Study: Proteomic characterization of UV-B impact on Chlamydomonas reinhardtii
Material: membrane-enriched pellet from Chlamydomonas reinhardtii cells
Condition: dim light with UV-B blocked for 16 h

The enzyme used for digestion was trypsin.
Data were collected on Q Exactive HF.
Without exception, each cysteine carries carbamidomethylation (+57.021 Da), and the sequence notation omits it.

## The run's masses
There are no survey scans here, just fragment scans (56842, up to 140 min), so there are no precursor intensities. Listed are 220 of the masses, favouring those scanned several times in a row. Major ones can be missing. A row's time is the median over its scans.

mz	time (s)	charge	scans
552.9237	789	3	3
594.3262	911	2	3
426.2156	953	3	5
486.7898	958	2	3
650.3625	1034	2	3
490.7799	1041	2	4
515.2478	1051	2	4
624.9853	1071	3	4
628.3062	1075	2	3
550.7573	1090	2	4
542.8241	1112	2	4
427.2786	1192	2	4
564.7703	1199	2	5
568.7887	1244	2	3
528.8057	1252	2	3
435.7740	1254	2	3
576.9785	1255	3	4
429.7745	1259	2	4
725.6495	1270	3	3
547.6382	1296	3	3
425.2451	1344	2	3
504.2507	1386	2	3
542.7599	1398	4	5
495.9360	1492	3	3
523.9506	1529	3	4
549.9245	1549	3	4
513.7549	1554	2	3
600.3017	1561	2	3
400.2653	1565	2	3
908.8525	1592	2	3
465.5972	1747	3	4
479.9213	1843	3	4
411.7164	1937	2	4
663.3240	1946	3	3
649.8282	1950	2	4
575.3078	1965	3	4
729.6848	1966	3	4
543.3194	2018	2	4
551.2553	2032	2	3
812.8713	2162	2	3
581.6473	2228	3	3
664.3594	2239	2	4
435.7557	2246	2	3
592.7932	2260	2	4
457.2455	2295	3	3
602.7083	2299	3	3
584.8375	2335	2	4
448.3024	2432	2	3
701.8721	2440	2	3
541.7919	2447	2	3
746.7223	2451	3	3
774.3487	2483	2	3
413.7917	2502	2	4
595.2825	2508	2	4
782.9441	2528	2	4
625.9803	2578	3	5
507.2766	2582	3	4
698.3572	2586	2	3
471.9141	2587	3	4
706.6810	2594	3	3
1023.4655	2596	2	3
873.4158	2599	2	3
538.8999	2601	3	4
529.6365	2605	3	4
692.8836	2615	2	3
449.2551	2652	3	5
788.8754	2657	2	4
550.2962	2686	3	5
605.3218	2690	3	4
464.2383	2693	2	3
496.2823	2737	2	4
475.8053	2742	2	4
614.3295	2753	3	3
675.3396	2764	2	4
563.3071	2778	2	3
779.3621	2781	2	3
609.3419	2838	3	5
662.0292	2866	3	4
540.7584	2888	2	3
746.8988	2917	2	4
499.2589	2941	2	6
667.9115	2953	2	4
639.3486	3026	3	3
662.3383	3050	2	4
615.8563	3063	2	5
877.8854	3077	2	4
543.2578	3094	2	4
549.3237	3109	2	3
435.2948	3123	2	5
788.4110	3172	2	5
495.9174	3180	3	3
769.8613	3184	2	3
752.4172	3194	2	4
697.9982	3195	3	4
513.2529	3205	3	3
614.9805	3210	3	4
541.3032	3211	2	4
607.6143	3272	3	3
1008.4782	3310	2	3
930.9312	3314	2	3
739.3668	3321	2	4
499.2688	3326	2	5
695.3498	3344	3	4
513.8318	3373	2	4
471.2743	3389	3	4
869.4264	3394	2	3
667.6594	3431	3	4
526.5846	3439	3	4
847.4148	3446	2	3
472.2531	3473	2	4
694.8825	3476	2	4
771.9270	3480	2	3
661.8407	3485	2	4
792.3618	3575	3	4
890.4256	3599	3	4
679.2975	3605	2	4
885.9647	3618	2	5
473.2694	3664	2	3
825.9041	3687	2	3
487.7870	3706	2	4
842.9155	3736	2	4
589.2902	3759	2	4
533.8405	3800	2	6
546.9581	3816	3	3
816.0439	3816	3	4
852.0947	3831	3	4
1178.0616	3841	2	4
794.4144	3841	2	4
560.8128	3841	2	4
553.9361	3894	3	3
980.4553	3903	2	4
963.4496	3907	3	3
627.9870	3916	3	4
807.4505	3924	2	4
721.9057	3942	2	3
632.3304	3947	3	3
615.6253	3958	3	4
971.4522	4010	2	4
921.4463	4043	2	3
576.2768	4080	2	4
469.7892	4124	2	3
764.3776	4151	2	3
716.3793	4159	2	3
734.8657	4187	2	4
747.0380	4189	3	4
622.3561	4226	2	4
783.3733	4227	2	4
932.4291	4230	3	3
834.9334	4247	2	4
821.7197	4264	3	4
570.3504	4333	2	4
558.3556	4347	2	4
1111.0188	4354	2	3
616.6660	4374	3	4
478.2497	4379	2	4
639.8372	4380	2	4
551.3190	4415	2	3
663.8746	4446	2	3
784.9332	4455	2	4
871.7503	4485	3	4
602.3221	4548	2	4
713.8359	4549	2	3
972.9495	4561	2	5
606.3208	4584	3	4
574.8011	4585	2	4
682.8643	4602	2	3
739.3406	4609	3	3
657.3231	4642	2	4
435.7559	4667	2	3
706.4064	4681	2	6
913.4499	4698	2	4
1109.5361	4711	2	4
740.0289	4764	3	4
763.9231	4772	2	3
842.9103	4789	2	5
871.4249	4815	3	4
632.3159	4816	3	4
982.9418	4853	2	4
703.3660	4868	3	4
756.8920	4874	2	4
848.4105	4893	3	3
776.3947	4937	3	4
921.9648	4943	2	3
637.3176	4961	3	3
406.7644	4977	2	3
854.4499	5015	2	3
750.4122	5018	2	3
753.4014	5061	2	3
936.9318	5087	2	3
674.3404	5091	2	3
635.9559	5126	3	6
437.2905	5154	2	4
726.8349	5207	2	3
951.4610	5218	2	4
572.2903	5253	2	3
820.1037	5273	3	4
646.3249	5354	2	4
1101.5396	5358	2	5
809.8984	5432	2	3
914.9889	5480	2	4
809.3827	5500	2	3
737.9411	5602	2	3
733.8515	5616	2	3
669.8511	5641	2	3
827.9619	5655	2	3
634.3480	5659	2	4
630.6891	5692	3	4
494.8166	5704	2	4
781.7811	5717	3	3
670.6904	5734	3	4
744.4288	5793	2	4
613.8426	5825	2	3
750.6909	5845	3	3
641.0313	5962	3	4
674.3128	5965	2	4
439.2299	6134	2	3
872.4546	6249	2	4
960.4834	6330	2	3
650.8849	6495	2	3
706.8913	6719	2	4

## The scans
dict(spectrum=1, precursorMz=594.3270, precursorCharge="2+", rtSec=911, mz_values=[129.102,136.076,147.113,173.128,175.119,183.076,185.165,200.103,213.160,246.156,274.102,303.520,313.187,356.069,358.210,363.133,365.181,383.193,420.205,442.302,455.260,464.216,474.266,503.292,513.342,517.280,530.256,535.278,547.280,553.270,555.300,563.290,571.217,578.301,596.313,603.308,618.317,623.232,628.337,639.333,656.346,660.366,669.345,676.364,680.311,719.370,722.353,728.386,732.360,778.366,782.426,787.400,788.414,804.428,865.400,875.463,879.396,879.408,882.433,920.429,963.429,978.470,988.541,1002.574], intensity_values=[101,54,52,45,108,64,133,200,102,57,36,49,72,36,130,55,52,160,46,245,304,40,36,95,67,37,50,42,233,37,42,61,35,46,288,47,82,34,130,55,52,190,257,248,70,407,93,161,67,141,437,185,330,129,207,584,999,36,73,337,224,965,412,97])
Peak annotations:
129.102 → y1-H2O
147.113 → y1
183.076 → b2-NH3
200.103 → b2
313.187 → b3
363.133 → internal AQM(diox)
442.302 → y4
513.342 → y5
676.364 → y6
787.400 → y7-NH3
804.428 → y7
875.463 → y8
988.541 → y9
Potential peptides:
1. AQLAQM(diox)APVVK, 90%
Source protein: GPR1/FUN34/yaaH family protein (CHLRE_17g702900v5, A0A2K3CP17)

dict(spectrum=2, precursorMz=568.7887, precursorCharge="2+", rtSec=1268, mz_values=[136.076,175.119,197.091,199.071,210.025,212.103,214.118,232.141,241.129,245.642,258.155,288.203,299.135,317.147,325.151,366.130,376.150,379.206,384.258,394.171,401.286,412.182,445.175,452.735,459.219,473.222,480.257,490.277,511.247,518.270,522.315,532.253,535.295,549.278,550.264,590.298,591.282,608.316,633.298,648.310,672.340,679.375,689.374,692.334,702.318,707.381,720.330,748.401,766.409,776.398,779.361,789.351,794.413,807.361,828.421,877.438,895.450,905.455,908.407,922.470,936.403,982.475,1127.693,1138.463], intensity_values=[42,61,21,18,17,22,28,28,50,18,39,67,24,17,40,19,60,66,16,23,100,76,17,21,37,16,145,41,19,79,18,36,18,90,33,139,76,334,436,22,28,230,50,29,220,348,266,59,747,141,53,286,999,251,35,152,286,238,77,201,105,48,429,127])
Peak annotations:
175.119 → y1
197.091 → b2-H2O
232.141 → y2
299.135 → internal TQS-H2O
317.147 → internal TQS
325.151 → b3-H2O
379.206 → y3
412.182 → b4-H2O
452.735 → y8-H2O++
480.257 → y4
511.247 → b5-H2O
590.298 → y5-H2O
591.282 → y5-NH3
608.316 → y5
689.374 → y6-H2O
707.381 → y6
776.398 → y7-H2O
794.413 → y7
905.455 → y8-NH3
922.470 → y8
Potential peptides:
1. (ac)-ATQSVQTFGR, 99%
Source protein: Small ribosomal subunit protein uS9c (CHLRE_13g573351v5, A8HSU7)

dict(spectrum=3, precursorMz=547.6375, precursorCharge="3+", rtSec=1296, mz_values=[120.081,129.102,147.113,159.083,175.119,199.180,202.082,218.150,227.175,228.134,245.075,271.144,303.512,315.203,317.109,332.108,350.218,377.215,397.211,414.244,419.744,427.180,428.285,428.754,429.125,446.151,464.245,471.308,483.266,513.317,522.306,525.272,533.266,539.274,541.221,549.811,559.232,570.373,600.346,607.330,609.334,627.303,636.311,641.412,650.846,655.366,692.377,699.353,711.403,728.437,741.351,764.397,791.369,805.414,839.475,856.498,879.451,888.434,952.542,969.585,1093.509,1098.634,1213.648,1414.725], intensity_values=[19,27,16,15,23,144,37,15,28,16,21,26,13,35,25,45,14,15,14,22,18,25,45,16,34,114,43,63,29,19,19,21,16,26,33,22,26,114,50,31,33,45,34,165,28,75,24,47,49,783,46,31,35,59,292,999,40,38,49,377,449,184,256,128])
Peak annotations:
129.102 → y1-H2O
147.113 → y1
199.180 → a2
202.082 → internal NS
218.150 → y2
227.175 → b2
228.134 → internal IN
245.075 → internal DE
315.203 → y3
317.109 → internal NSD
332.108 → internal SDE
414.244 → internal SAVR
419.744 → y8-H2O++
428.754 → y8++
446.151 → internal NSDE
471.308 → y4
525.272 → b5-H2O
549.811 → y10++
570.373 → y5
607.330 → y11++
641.412 → y6
650.846 → y12++
699.353 → y13-NH3++
728.437 → y7
839.475 → y8-NH3
856.498 → y8
969.585 → y9
1098.634 → y10
1213.648 → y11
1414.725 → y13
Potential peptides:
1. LINSDEIQSAVRPAK, 99%
Source protein: Large ribosomal subunit protein uL4 C-terminal domain-containing protein (CHLRE_09g397697v5, A8J0I0)

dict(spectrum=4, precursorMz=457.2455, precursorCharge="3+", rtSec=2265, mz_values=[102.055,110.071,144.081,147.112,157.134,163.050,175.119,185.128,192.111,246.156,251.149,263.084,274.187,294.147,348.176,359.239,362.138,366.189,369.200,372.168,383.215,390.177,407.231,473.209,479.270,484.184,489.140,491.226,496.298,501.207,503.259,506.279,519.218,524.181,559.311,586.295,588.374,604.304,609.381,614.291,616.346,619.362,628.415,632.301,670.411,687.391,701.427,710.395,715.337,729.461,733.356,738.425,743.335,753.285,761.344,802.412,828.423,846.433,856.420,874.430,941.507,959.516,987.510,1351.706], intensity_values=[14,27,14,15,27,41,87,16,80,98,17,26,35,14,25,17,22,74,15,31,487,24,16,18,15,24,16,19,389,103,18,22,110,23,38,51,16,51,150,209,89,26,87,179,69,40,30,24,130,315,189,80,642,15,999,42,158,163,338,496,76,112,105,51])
Peak annotations:
102.055 → immonium E
110.071 → immonium H
175.119 → y1
192.111 → y3++
246.156 → y2
366.189 → y3-NH3
383.215 → y3
479.270 → y4-NH3
496.298 → y4
614.291 → b6-H2O
632.301 → b6
738.425 → y6
846.433 → a8
856.420 → b8-H2O
874.430 → b8
959.516 → a9
987.510 → b9
Potential peptides:
1. FPKDSGLEIHAR, 65%
2. FPKDSGELIHAR, 15%
Two adjacent residues could be the other way round.
Source protein: HTH La-type RNA-binding domain-containing protein (CHLRE_10g441200v5, A0A2K3DAI3), if the peptide is right

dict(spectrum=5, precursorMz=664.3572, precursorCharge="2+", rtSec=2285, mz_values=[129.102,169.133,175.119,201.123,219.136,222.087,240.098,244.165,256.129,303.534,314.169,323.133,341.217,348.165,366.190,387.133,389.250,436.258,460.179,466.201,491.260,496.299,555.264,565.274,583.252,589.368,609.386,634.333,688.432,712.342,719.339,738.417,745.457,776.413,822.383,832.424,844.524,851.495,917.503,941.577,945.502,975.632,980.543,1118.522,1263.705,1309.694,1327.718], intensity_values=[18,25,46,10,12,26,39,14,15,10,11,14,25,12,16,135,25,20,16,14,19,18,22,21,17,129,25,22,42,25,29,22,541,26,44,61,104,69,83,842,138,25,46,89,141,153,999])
Peak annotations:
175.119 → y1
201.123 → internal VT
222.087 → b2-H2O
240.098 → b2
323.133 → b3-CH4SO
387.133 → b3
389.250 → y3
583.252 → b5
589.368 → y5
688.432 → y6
745.457 → y7
822.383 → b8-H2O
844.524 → y8
941.577 → y9
Potential peptides:
1. (pyro)-QQM(ox)PVGVTVTLR, 99%
Source protein: Large ribosomal subunit protein uL5c (rpl5, Q8HTL1)

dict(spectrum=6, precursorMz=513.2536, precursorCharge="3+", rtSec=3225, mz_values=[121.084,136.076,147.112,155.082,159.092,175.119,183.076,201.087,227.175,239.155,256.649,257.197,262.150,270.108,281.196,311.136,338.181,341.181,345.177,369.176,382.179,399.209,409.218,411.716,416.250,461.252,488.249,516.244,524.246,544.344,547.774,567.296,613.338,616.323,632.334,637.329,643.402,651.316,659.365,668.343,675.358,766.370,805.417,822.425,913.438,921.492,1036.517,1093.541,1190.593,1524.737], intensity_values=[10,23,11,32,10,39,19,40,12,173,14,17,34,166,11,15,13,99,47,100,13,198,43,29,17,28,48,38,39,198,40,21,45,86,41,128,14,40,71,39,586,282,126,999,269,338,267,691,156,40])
Peak annotations:
136.076 → immonium Y
155.082 → internal PG
175.119 → y1
183.076 → b2-H2O
201.087 → b2
256.649 → y4++
262.150 → y2
270.108 → internal PGD
311.136 → internal FY
338.181 → y5++
369.176 → internal PGDV
382.179 → y3-NH3
399.209 → y3
411.716 → y6++
461.252 → y7++
516.244 → internal PGDVF
675.358 → y5
822.425 → y6
921.492 → y7
1036.517 → y8
1093.541 → y9
1190.593 → y10
Potential peptides:
1. EAFPGDVFYLHSR, 99%
Source protein: ATP synthase subunit alpha (atpA, Q96550)

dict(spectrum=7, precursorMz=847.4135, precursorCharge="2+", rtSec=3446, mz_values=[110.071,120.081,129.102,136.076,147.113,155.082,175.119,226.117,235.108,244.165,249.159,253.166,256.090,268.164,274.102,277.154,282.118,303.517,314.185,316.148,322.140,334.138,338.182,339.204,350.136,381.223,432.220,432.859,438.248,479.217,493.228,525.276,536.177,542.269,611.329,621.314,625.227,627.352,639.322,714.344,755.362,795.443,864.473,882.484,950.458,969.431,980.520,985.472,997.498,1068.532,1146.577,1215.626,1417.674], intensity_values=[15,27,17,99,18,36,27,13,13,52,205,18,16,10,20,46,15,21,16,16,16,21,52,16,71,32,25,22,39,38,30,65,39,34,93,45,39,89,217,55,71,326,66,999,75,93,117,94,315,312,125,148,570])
Peak annotations:
110.071 → immonium H
120.081 → immonium F
129.102 → y1-H2O
136.076 → immonium Y
147.113 → y1
244.165 → y2
249.159 → a2
277.154 → b2
282.118 → internal SGH
316.148 → internal ISD
334.138 → internal DFA
350.136 → internal SDF
381.223 → y3
438.248 → y4
479.217 → b4
525.276 → y5
639.322 → internal PFLSGH
864.473 → y8-H2O
882.484 → y8
997.498 → y9
1068.532 → y10
1215.626 → y11
1417.674 → y13
Potential peptides:
1. YISDFADPFLSGHPK, 99%
Source protein: Phosphoglycerate dehydrogenase (CHLRE_07g344400v5, A0A2K3DKV5)

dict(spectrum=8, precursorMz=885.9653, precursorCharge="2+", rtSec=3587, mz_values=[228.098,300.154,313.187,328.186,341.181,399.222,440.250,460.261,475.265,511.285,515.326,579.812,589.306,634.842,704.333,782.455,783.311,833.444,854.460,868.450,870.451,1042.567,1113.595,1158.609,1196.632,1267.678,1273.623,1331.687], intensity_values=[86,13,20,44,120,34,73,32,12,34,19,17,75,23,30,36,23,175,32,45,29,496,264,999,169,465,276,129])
Peak annotations:
300.154 → internal DIA
328.186 → b3
399.222 → b4
475.265 → y5
579.812 → y12++
833.444 → y9
1158.609 → y12
1273.623 → y13
Potential peptides:
1. VDIAVDPLDGTSLTAAGR, 90%
Source protein: Fructose-1,6-bisphosphatase class II (A0A499Q5H8)

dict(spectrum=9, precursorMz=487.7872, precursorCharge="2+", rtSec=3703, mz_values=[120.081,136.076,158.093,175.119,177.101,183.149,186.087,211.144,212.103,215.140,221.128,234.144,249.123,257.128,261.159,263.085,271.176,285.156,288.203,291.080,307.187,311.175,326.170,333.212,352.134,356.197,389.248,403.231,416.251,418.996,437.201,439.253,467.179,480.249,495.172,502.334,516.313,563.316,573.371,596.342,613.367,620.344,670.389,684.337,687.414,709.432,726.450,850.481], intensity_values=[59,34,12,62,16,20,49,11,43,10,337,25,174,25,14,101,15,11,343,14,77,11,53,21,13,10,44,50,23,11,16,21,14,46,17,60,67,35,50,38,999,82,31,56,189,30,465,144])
Peak annotations:
120.081 → immonium F
158.093 → y1-NH3
175.119 → y1
183.149 → internal LP-CO
211.144 → internal LP
221.128 → a2
249.123 → b2
261.159 → internal FL
271.176 → y2-NH3
288.203 → y2
307.187 → y5++
326.170 → internal PLD
403.231 → y3
439.253 → internal LPLD
516.313 → y4
596.342 → y5-NH3
613.367 → y5
726.450 → y6
Potential peptides:
1. TFLPLDLR, 99%
Source protein: Uncharacterized protein (CHLRE_14g617900v5, A8HNX3)

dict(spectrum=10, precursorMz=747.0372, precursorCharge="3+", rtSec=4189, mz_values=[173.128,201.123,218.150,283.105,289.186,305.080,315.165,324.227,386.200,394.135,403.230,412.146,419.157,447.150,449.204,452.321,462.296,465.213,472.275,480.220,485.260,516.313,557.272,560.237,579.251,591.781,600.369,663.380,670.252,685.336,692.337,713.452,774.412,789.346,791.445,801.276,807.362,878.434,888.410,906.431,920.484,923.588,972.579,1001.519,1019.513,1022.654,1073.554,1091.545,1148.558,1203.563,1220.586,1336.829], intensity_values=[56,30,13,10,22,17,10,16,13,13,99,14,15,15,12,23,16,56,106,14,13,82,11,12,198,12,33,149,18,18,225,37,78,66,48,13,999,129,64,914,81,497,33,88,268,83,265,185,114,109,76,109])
Peak annotations:
201.123 → y2-NH3
218.150 → y2
289.186 → y3
386.200 → y4-NH3
403.230 → y4
465.213 → b4
480.220 → internal HNID
516.313 → y5
579.251 → b5
663.380 → y6
692.337 → b6
774.412 → y7-NH3
789.346 → b7-H2O
791.445 → y7
807.362 → b7
878.434 → a8
906.431 → b8
920.484 → y8
1019.513 → b9
1091.545 → y10
1148.558 → b10
1203.563 → y11-NH3
1220.586 → y11
Potential peptides:
1. (fo)-LGEHNIDVLEGNEQFINAAK, 85%
Source protein: Trypsin (P00761, Sus scrofa), a common contaminant

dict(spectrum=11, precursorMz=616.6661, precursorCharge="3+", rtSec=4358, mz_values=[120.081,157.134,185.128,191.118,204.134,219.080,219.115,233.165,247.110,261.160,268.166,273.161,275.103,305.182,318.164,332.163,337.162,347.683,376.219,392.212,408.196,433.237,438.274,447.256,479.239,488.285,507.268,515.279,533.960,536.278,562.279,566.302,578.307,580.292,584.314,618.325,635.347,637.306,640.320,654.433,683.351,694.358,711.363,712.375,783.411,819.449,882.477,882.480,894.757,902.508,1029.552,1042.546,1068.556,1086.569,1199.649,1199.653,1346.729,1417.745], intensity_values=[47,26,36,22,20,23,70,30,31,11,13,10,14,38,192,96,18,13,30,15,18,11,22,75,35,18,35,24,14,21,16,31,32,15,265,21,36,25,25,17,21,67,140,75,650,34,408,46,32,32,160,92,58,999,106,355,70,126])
Peak annotations:
120.081 → immonium F
157.134 → a2
185.128 → b2
191.118 → internal AF-CO
204.134 → y2
219.080 → internal AM(ox)
219.115 → internal AF
233.165 → internal FL-CO
247.110 → internal M(ox)V
261.160 → internal FL
268.166 → b3-CH4SO
305.182 → y3
332.163 → b3
337.162 → internal AQH
347.683 → y7-H2O++
376.219 → y4
392.212 → y8++
408.196 → internal AQHA
438.274 → b5-CH4SO
447.256 → y5
515.279 → y10++
566.302 → y6-H2O
584.314 → y6
694.358 → y7-H2O
712.375 → y7
783.411 → y8
819.449 → b8
882.480 → y9
902.508 → b9-CH4SO
1029.552 → y10
1068.556 → y11-H2O
1086.569 → y11
1199.653 → y12
1346.729 → y13
1417.745 → y14
Potential peptides:
1. LAM(ox)VAFLGFVAQHAATGK, 99%
Source protein: Chlorophyll a-b binding protein, chloroplastic (Lhca1, Q05093)

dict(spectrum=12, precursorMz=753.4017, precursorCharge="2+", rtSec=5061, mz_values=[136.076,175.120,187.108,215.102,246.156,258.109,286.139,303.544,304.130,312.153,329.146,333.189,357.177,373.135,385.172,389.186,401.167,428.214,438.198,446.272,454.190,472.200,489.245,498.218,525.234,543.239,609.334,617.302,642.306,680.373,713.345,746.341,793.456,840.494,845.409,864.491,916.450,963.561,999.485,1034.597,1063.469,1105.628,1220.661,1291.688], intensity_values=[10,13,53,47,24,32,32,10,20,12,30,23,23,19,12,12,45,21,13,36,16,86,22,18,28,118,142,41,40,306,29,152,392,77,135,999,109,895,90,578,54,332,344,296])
Peak annotations:
136.076 → immonium Y
175.120 → y1
187.108 → a2
215.102 → b2
258.109 → internal ADA
286.139 → b3
329.146 → internal ADAA
333.189 → y3
357.177 → internal VADA
401.167 → b4
446.272 → y4
454.190 → b5-H2O
472.200 → b5
525.234 → b6-H2O
543.239 → b6
609.334 → y5
642.306 → b7
680.373 → y6
713.345 → b8
793.456 → y7
864.491 → y8
963.561 → y9
1034.597 → y10
1105.628 → y11
1220.661 → y12
1291.688 → y13
Potential peptides:
1. DVADAAVALAYLGTR, 99%
Source protein: Uncharacterized protein (CHLRE_09g415550v5, A8J4Z4)

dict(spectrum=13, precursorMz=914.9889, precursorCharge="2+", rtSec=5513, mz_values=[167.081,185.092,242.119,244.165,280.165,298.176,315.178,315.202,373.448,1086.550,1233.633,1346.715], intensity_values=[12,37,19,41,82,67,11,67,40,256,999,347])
Peak annotations:
167.081 → internal PS-H2O
185.092 → internal PS
244.165 → y2
298.176 → y3-NH3
315.202 → y3
1233.633 → y11
1346.715 → y12
Potential peptides:
1. NAPSIIFIDEVDSIAPK, 90%
Source protein: Uncharacterized protein (CHLRE_06g269950v5, A8HW56)

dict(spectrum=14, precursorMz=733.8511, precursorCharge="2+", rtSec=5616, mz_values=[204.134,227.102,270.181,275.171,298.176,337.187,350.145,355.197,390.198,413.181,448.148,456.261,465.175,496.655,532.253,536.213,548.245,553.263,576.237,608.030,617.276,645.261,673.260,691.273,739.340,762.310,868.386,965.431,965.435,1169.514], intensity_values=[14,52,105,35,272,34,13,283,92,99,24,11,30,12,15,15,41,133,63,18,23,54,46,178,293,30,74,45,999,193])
Peak annotations:
204.134 → y2
227.102 → internal PE
270.181 → a3
275.171 → y3
298.176 → b3
337.187 → b4-H2O
355.197 → b4
390.198 → y4
413.181 → internal PEW
465.175 → internal WYD
536.213 → internal WYDA
548.245 → y9-NH3++
553.263 → y5
691.273 → internal PEWYD
739.340 → y6
762.310 → internal PEWYDA
868.386 → y7
965.435 → y8
1169.514 → y10
Potential peptides:
1. (fo)-VGLGFPEWYDAGK, 85%
Source protein: Chlorophyll a-b binding protein, chloroplastic (LhcI-7, Q75VY4)

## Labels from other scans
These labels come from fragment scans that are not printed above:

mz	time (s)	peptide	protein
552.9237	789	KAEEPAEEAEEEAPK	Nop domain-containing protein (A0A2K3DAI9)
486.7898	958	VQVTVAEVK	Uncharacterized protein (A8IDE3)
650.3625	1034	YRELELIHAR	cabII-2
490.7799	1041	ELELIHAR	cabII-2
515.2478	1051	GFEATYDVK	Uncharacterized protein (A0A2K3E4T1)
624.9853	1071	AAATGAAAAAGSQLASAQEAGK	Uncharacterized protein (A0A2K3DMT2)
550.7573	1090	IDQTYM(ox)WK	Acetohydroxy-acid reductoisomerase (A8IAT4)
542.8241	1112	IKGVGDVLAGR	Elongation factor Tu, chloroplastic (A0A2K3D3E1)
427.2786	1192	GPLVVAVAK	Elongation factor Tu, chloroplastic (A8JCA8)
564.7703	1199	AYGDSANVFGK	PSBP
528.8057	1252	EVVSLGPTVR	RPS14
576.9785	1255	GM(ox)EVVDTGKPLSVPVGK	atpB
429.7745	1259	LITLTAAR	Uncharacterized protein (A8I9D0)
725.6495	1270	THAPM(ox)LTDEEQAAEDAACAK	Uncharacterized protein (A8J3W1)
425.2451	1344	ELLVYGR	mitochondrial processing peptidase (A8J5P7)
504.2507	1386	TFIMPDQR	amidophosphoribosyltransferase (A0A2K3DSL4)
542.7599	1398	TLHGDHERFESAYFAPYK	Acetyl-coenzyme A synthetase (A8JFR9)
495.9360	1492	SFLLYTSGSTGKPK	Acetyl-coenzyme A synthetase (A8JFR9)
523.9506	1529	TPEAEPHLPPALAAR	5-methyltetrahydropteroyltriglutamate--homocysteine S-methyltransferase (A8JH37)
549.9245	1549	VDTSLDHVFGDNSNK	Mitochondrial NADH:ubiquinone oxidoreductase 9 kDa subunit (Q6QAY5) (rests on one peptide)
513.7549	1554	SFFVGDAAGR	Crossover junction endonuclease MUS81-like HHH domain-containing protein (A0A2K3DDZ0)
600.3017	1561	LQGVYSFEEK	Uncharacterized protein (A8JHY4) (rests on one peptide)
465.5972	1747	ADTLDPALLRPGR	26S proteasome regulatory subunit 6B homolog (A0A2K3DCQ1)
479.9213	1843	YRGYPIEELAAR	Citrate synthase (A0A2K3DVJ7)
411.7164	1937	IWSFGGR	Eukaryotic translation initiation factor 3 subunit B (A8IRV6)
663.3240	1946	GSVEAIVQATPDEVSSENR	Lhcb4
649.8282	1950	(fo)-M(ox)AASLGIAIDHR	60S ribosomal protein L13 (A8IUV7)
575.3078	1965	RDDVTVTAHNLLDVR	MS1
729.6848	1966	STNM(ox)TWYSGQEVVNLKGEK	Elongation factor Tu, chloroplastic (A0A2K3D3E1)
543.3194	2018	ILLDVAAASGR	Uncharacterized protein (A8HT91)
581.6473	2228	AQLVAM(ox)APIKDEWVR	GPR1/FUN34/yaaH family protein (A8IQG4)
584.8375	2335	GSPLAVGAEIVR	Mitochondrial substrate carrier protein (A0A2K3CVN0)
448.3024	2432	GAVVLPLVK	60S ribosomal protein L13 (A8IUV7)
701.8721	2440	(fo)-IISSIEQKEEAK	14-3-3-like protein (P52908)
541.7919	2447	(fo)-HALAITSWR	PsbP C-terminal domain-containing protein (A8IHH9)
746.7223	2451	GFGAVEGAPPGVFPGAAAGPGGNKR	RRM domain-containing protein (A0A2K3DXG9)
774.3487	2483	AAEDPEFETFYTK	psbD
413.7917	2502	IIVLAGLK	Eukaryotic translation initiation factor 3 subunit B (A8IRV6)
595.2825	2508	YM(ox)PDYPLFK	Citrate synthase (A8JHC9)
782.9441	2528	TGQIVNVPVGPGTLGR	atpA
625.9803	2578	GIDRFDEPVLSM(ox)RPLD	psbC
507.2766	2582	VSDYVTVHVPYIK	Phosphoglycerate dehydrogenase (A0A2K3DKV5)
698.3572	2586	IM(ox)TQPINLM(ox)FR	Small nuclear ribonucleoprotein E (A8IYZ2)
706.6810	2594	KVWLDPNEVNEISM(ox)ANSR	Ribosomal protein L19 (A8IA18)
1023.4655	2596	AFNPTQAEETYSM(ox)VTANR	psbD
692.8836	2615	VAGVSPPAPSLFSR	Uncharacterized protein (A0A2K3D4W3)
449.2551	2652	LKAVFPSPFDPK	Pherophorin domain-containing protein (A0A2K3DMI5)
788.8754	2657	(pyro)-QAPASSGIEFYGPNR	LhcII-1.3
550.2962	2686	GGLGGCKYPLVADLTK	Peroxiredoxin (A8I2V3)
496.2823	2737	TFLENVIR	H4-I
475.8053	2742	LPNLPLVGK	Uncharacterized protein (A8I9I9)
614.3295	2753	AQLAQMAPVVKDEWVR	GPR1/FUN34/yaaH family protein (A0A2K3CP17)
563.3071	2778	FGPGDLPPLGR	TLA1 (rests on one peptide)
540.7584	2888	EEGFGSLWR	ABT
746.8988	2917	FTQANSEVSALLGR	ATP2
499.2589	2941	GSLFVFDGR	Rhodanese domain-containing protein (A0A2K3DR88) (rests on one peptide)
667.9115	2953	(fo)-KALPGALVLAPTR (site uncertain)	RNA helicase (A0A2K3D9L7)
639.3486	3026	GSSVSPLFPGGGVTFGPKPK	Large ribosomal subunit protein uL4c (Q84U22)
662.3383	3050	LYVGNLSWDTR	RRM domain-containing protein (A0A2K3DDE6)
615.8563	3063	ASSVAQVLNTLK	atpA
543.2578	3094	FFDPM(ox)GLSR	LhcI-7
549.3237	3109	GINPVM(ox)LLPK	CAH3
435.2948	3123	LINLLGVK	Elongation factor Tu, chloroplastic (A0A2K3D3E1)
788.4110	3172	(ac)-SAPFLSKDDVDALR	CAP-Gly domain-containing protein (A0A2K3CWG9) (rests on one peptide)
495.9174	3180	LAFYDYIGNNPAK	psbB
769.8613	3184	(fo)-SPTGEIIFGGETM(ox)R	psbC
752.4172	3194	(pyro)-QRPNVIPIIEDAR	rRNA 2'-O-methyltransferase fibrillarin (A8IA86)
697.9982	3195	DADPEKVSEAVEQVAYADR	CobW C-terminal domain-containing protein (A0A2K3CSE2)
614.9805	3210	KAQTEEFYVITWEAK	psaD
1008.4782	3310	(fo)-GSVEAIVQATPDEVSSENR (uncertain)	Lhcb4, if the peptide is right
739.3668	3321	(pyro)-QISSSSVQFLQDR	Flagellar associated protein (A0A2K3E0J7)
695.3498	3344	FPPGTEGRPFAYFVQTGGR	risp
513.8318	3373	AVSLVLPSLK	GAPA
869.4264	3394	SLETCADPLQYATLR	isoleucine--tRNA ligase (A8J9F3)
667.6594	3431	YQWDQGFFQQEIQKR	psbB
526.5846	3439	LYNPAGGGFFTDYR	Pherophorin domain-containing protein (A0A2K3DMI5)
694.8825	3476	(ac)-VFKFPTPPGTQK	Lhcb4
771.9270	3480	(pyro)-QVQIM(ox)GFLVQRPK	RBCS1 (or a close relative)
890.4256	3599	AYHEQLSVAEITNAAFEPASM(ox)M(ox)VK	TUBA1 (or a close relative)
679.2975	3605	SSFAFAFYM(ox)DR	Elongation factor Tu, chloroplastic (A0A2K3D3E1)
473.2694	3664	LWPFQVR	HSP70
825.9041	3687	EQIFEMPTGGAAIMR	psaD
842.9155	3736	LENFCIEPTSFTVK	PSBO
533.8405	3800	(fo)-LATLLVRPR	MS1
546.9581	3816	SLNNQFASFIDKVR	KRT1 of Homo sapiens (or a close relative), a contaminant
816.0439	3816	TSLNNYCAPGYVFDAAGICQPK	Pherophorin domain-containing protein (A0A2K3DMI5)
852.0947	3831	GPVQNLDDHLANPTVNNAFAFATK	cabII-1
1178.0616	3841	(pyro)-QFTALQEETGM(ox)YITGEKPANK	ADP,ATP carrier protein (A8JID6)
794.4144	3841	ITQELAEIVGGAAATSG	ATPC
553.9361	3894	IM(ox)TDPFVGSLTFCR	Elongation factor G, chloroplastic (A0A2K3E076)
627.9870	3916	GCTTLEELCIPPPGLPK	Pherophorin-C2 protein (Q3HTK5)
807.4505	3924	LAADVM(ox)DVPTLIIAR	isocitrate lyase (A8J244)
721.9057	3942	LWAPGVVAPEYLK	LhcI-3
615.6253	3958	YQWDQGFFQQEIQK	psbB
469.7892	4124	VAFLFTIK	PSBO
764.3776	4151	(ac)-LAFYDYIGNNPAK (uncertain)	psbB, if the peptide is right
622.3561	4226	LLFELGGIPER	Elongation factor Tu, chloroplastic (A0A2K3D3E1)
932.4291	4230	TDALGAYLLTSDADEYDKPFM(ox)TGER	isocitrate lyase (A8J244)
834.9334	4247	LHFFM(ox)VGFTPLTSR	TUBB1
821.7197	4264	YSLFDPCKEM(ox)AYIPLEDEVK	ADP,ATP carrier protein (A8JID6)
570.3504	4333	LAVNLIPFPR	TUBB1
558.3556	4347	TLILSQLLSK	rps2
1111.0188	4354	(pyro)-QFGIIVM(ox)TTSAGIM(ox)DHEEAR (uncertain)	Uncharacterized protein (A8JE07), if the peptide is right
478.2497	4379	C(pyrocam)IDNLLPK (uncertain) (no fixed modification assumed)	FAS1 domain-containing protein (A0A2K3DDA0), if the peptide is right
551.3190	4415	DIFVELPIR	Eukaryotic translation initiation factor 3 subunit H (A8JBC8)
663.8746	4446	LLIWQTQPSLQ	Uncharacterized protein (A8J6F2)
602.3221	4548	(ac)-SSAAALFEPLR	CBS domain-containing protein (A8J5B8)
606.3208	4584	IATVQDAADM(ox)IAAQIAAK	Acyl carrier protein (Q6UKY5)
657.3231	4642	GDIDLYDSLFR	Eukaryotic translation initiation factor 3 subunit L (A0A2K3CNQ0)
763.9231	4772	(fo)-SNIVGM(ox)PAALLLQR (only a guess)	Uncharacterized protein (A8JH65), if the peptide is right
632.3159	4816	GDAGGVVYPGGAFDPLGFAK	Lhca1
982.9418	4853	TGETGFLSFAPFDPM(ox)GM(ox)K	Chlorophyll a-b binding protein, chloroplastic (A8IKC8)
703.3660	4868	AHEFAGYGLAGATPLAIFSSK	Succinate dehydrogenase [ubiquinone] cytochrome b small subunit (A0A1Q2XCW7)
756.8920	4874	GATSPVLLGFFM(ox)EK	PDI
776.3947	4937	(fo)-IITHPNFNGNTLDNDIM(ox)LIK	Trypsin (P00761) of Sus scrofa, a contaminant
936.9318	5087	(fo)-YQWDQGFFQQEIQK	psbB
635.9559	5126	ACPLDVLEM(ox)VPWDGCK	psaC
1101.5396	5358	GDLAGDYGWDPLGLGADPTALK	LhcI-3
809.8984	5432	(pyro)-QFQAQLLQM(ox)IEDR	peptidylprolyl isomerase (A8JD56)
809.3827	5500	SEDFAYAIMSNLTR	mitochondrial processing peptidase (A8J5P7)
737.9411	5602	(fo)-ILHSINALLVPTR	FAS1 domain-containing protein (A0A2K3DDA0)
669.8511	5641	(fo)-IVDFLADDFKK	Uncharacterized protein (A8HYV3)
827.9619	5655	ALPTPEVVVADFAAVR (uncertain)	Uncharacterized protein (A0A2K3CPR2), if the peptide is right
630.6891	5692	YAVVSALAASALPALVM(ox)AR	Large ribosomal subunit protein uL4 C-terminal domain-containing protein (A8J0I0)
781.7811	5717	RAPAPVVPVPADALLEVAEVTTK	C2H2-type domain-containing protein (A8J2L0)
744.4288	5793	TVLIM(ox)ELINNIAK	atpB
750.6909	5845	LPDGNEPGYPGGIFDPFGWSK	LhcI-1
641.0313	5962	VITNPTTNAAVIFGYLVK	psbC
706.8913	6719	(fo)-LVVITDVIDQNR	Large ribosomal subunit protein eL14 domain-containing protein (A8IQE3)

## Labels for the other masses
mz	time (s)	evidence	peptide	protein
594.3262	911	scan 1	AQLAQM(diox)APVVK	GPR1/FUN34/yaaH family protein (A0A2K3CP17)
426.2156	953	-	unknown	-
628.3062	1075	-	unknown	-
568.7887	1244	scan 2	(ac)-ATQSVQTFGR	Small ribosomal subunit protein uS9c (A8HSU7)
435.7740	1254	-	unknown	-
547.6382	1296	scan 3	LINSDEIQSAVRPAK	Large ribosomal subunit protein uL4 C-terminal domain-containing protein (A8J0I0)
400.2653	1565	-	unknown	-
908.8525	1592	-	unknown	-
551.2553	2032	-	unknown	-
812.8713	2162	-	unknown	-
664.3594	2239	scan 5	(pyro)-QQM(ox)PVGVTVTLR	rpl5
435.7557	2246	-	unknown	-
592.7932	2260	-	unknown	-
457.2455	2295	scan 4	FPKDSGLEIHAR (uncertain)	HTH La-type RNA-binding domain-containing protein (A0A2K3DAI3), if the peptide is right
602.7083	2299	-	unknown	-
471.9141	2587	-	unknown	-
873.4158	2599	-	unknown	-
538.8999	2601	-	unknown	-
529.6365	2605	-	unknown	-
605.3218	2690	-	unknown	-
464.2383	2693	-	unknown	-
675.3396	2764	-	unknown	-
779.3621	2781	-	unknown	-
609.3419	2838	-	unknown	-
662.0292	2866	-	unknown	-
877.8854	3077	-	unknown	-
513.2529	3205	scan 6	EAFPGDVFYLHSR	atpA
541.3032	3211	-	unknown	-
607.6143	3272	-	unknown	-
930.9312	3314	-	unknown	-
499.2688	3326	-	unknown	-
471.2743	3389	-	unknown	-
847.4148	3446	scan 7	YISDFADPFLSGHPK	Phosphoglycerate dehydrogenase (A0A2K3DKV5)
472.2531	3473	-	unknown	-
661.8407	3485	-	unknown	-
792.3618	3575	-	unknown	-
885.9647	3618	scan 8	VDIAVDPLDGTSLTAAGR	Fructose-1,6-bisphosphatase class II (A0A499Q5H8)
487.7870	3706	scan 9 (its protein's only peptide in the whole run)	TFLPLDLR	Uncharacterized protein (A8HNX3) (rests on one peptide)
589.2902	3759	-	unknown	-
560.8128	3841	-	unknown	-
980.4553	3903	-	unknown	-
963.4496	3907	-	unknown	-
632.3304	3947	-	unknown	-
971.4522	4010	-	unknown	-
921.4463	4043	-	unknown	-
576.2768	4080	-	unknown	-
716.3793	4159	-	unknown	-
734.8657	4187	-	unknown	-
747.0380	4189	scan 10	(fo)-LGEHNIDVLEGNEQFINAAK	Trypsin (P00761) of Sus scrofa, a contaminant
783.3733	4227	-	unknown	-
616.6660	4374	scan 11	LAM(ox)VAFLGFVAQHAATGK	Lhca1
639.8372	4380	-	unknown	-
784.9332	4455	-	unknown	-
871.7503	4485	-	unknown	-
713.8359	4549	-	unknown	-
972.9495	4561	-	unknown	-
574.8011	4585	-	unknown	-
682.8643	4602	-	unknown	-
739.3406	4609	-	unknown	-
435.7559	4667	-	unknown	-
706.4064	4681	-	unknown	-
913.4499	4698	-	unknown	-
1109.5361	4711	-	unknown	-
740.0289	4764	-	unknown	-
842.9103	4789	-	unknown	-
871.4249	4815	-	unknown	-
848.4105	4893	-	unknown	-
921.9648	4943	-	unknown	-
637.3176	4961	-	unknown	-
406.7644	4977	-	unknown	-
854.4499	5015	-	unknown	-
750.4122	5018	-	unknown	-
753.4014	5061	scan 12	DVADAAVALAYLGTR	Uncharacterized protein (A8J4Z4)
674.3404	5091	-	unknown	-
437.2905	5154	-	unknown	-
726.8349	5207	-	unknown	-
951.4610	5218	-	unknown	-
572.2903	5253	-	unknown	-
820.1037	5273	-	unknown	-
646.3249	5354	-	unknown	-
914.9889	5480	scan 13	NAPSIIFIDEVDSIAPK	Uncharacterized protein (A8HW56)
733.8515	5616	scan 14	(fo)-VGLGFPEWYDAGK	LhcI-7
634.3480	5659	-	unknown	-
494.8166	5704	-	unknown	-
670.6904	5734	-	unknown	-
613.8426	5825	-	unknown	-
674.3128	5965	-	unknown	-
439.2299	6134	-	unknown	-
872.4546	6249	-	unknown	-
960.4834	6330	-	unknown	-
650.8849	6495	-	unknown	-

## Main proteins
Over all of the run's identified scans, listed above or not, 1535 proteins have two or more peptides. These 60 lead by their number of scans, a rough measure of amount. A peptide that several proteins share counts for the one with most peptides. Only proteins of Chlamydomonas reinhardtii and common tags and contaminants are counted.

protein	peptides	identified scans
Chlorophyll a-b binding protein, chloroplastic (cabII-2, Q9AXF6)	30	202
Elongation factor Tu, chloroplastic (CHLRE_12g498600v5, A0A2K3D3E1)	35	166
Photosystem II CP47 reaction center protein (psbB, P37255)	18	114
ATP synthase subunit beta, chloroplastic (atpB, P06541)	25	111
Tubulin beta-1/beta-2 chain (TUBB1, P04690)	21	89
Photosystem II CP43 reaction center protein (psbC, P10898)	14	82
Oxygen-evolving enhancer protein 2, chloroplastic (PSBP, P11471)	21	79
Oxygen-evolving enhancer protein 1, chloroplastic (PSBO, P12853)	26	75
5-methyltetrahydropteroyltriglutamate--homocysteine S-methyltransferase (CHLRE_03g180750v5, A8JH37)	29	72
Elongation factor Tu, chloroplastic (CHLRE_12g516200v5, A8JHX9)	34	69
ATP synthase subunit beta, mitochondrial (ATP2, P38482)	18	66
Malate synthase (MS1, Q6X898)	17	66
Photosystem II D2 protein (psbD, P06007)	12	65
ATP synthase subunit alpha (atpA, Q96550)	25	63
Phosphoglycerate dehydrogenase (CHLRE_07g344400v5, A0A2K3DKV5)	31	62
Photosystem I P700 chlorophyll a apoprotein A1 (psaA, P12154)	12	62
Acetyl-coenzyme A synthetase (CHLRE_07g353450v5, A8JFR9)	24	61
Chlorophyll a-b binding protein CP29 (Lhcb4, Q93WD2)	18	61
Cytochrome f (petA, P23577)	16	61
Elongation factor 3 (CHLRE_04g222700v5, A8ISZ1)	30	59
Pherophorin domain-containing protein (CHLRE_06g258800v5, A0A2K3DMI5)	18	59
Tubulin alpha-1 chain (TUBA1, P09204)	17	59
Small ribosomal subunit protein uS2c (rps2, A0A218N8X3)	28	58
Uncharacterized protein (CHLRE_09g392867v5, A0A2K3DCH9)	32	54
ADP,ATP carrier protein (CHLRE_08g358526v5, A8JID6)	15	54
Elongation factor G, chloroplastic (CHLRE_02g076250v5, A0A2K3E076)	25	53
Heat shock 70 kDa protein (HSP70, P25840)	22	51
ATP synthase subunit alpha, chloroplastic (atpA, P26526)	16	51
Aconitate hydratase, mitochondrial (CHLRE_01g042750v5, A0A2K3E7I5)	24	49
Keratin, type II cytoskeletal 1 (KRT1, P04264, Homo sapiens), a common contaminant	21	49
ADP,ATP carrier protein (ABT, P27080)	18	49
Uncharacterized protein (CHLRE_01g002500v5, A0A2K3E4T1)	18	49
Ferredoxin--NADP reductase, chloroplastic (PETH, P53991)	16	49
FAS1 domain-containing protein (CHLRE_09g394200v5, A0A2K3DDA0)	18	47
Flagellar associated protein (CHLRE_02g081050v5, A0A2K3E0J7)	16	47
Uncharacterized protein (CHLRE_01g013700v5, A8HPF4)	17	46
Acetohydroxy-acid reductoisomerase (CHLRE_10g434750v5, A8IAT4)	14	45
Mitochondrial substrate carrier protein (CHLRE_16g672650v5, A0A2K3CVN0)	15	44
Eukaryotic translation initiation factor 3 subunit A (CHLRE_13g564250v5, A0A2K3CZ51)	25	43
Small ribosomal subunit protein uS3c (rps3, Q08365)	25	42
Large ribosomal subunit protein uL4 C-terminal domain-containing protein (CHLRE_09g397697v5, A8J0I0)	15	42
Chlorophyll a-b binding protein, chloroplastic (LhcI-3, Q75VY8)	10	42
Clathrin heavy chain (CHLRE_02g101400v5, A0A2K3E2B8)	30	41
CBS domain-containing protein (CHLRE_12g528000v5, A8J5B8)	16	41
Photosystem I reaction center subunit II, chloroplastic (psaD, Q39615)	15	41
Chlorophyll a-b binding protein, chloroplastic (lhcb5, Q9FEK6)	13	40
Trypsin (P00761, Sus scrofa), a common contaminant	4	40
Histidine kinase/HSP90-like ATPase domain-containing protein (CHLRE_09g386750v5, A8J1U1)	22	39
Polyprotein of EF-Ts, chloroplastic (PETs, A8J637)	21	39
Glyceraldehyde-3-phosphate dehydrogenase A, chloroplastic (GAPA, P50362)	16	39
AAA+ ATPase domain-containing protein (CHLRE_12g485800v5, A8IL08)	21	38
H(+)-exporting diphosphatase (CHLRE_09g394436v5, A8J0B0)	17	38
Uncharacterized membrane protein ycf78 (ycf78, P36495)	27	37
PB1 domain-containing protein (CHLRE_10g430501v5, A0A2K3D9U2)	26	37
Citrate synthase (CHLRE_03g149100v5, A0A2K3DVJ7)	14	37
Biotin carboxylase (CHLRE_08g359350v5, A0A2K3DGE7)	20	36
Ribulose bisphosphate carboxylase/oxygenase activase, chloroplastic (P23489)	19	36
mitochondrial processing peptidase (CHLRE_12g523850v5, A8J5P7)	13	36
Malate dehydrogenase, mitochondrial (Q42686)	12	35
Photosystem II protein D1 (psbA, P07753)	8	35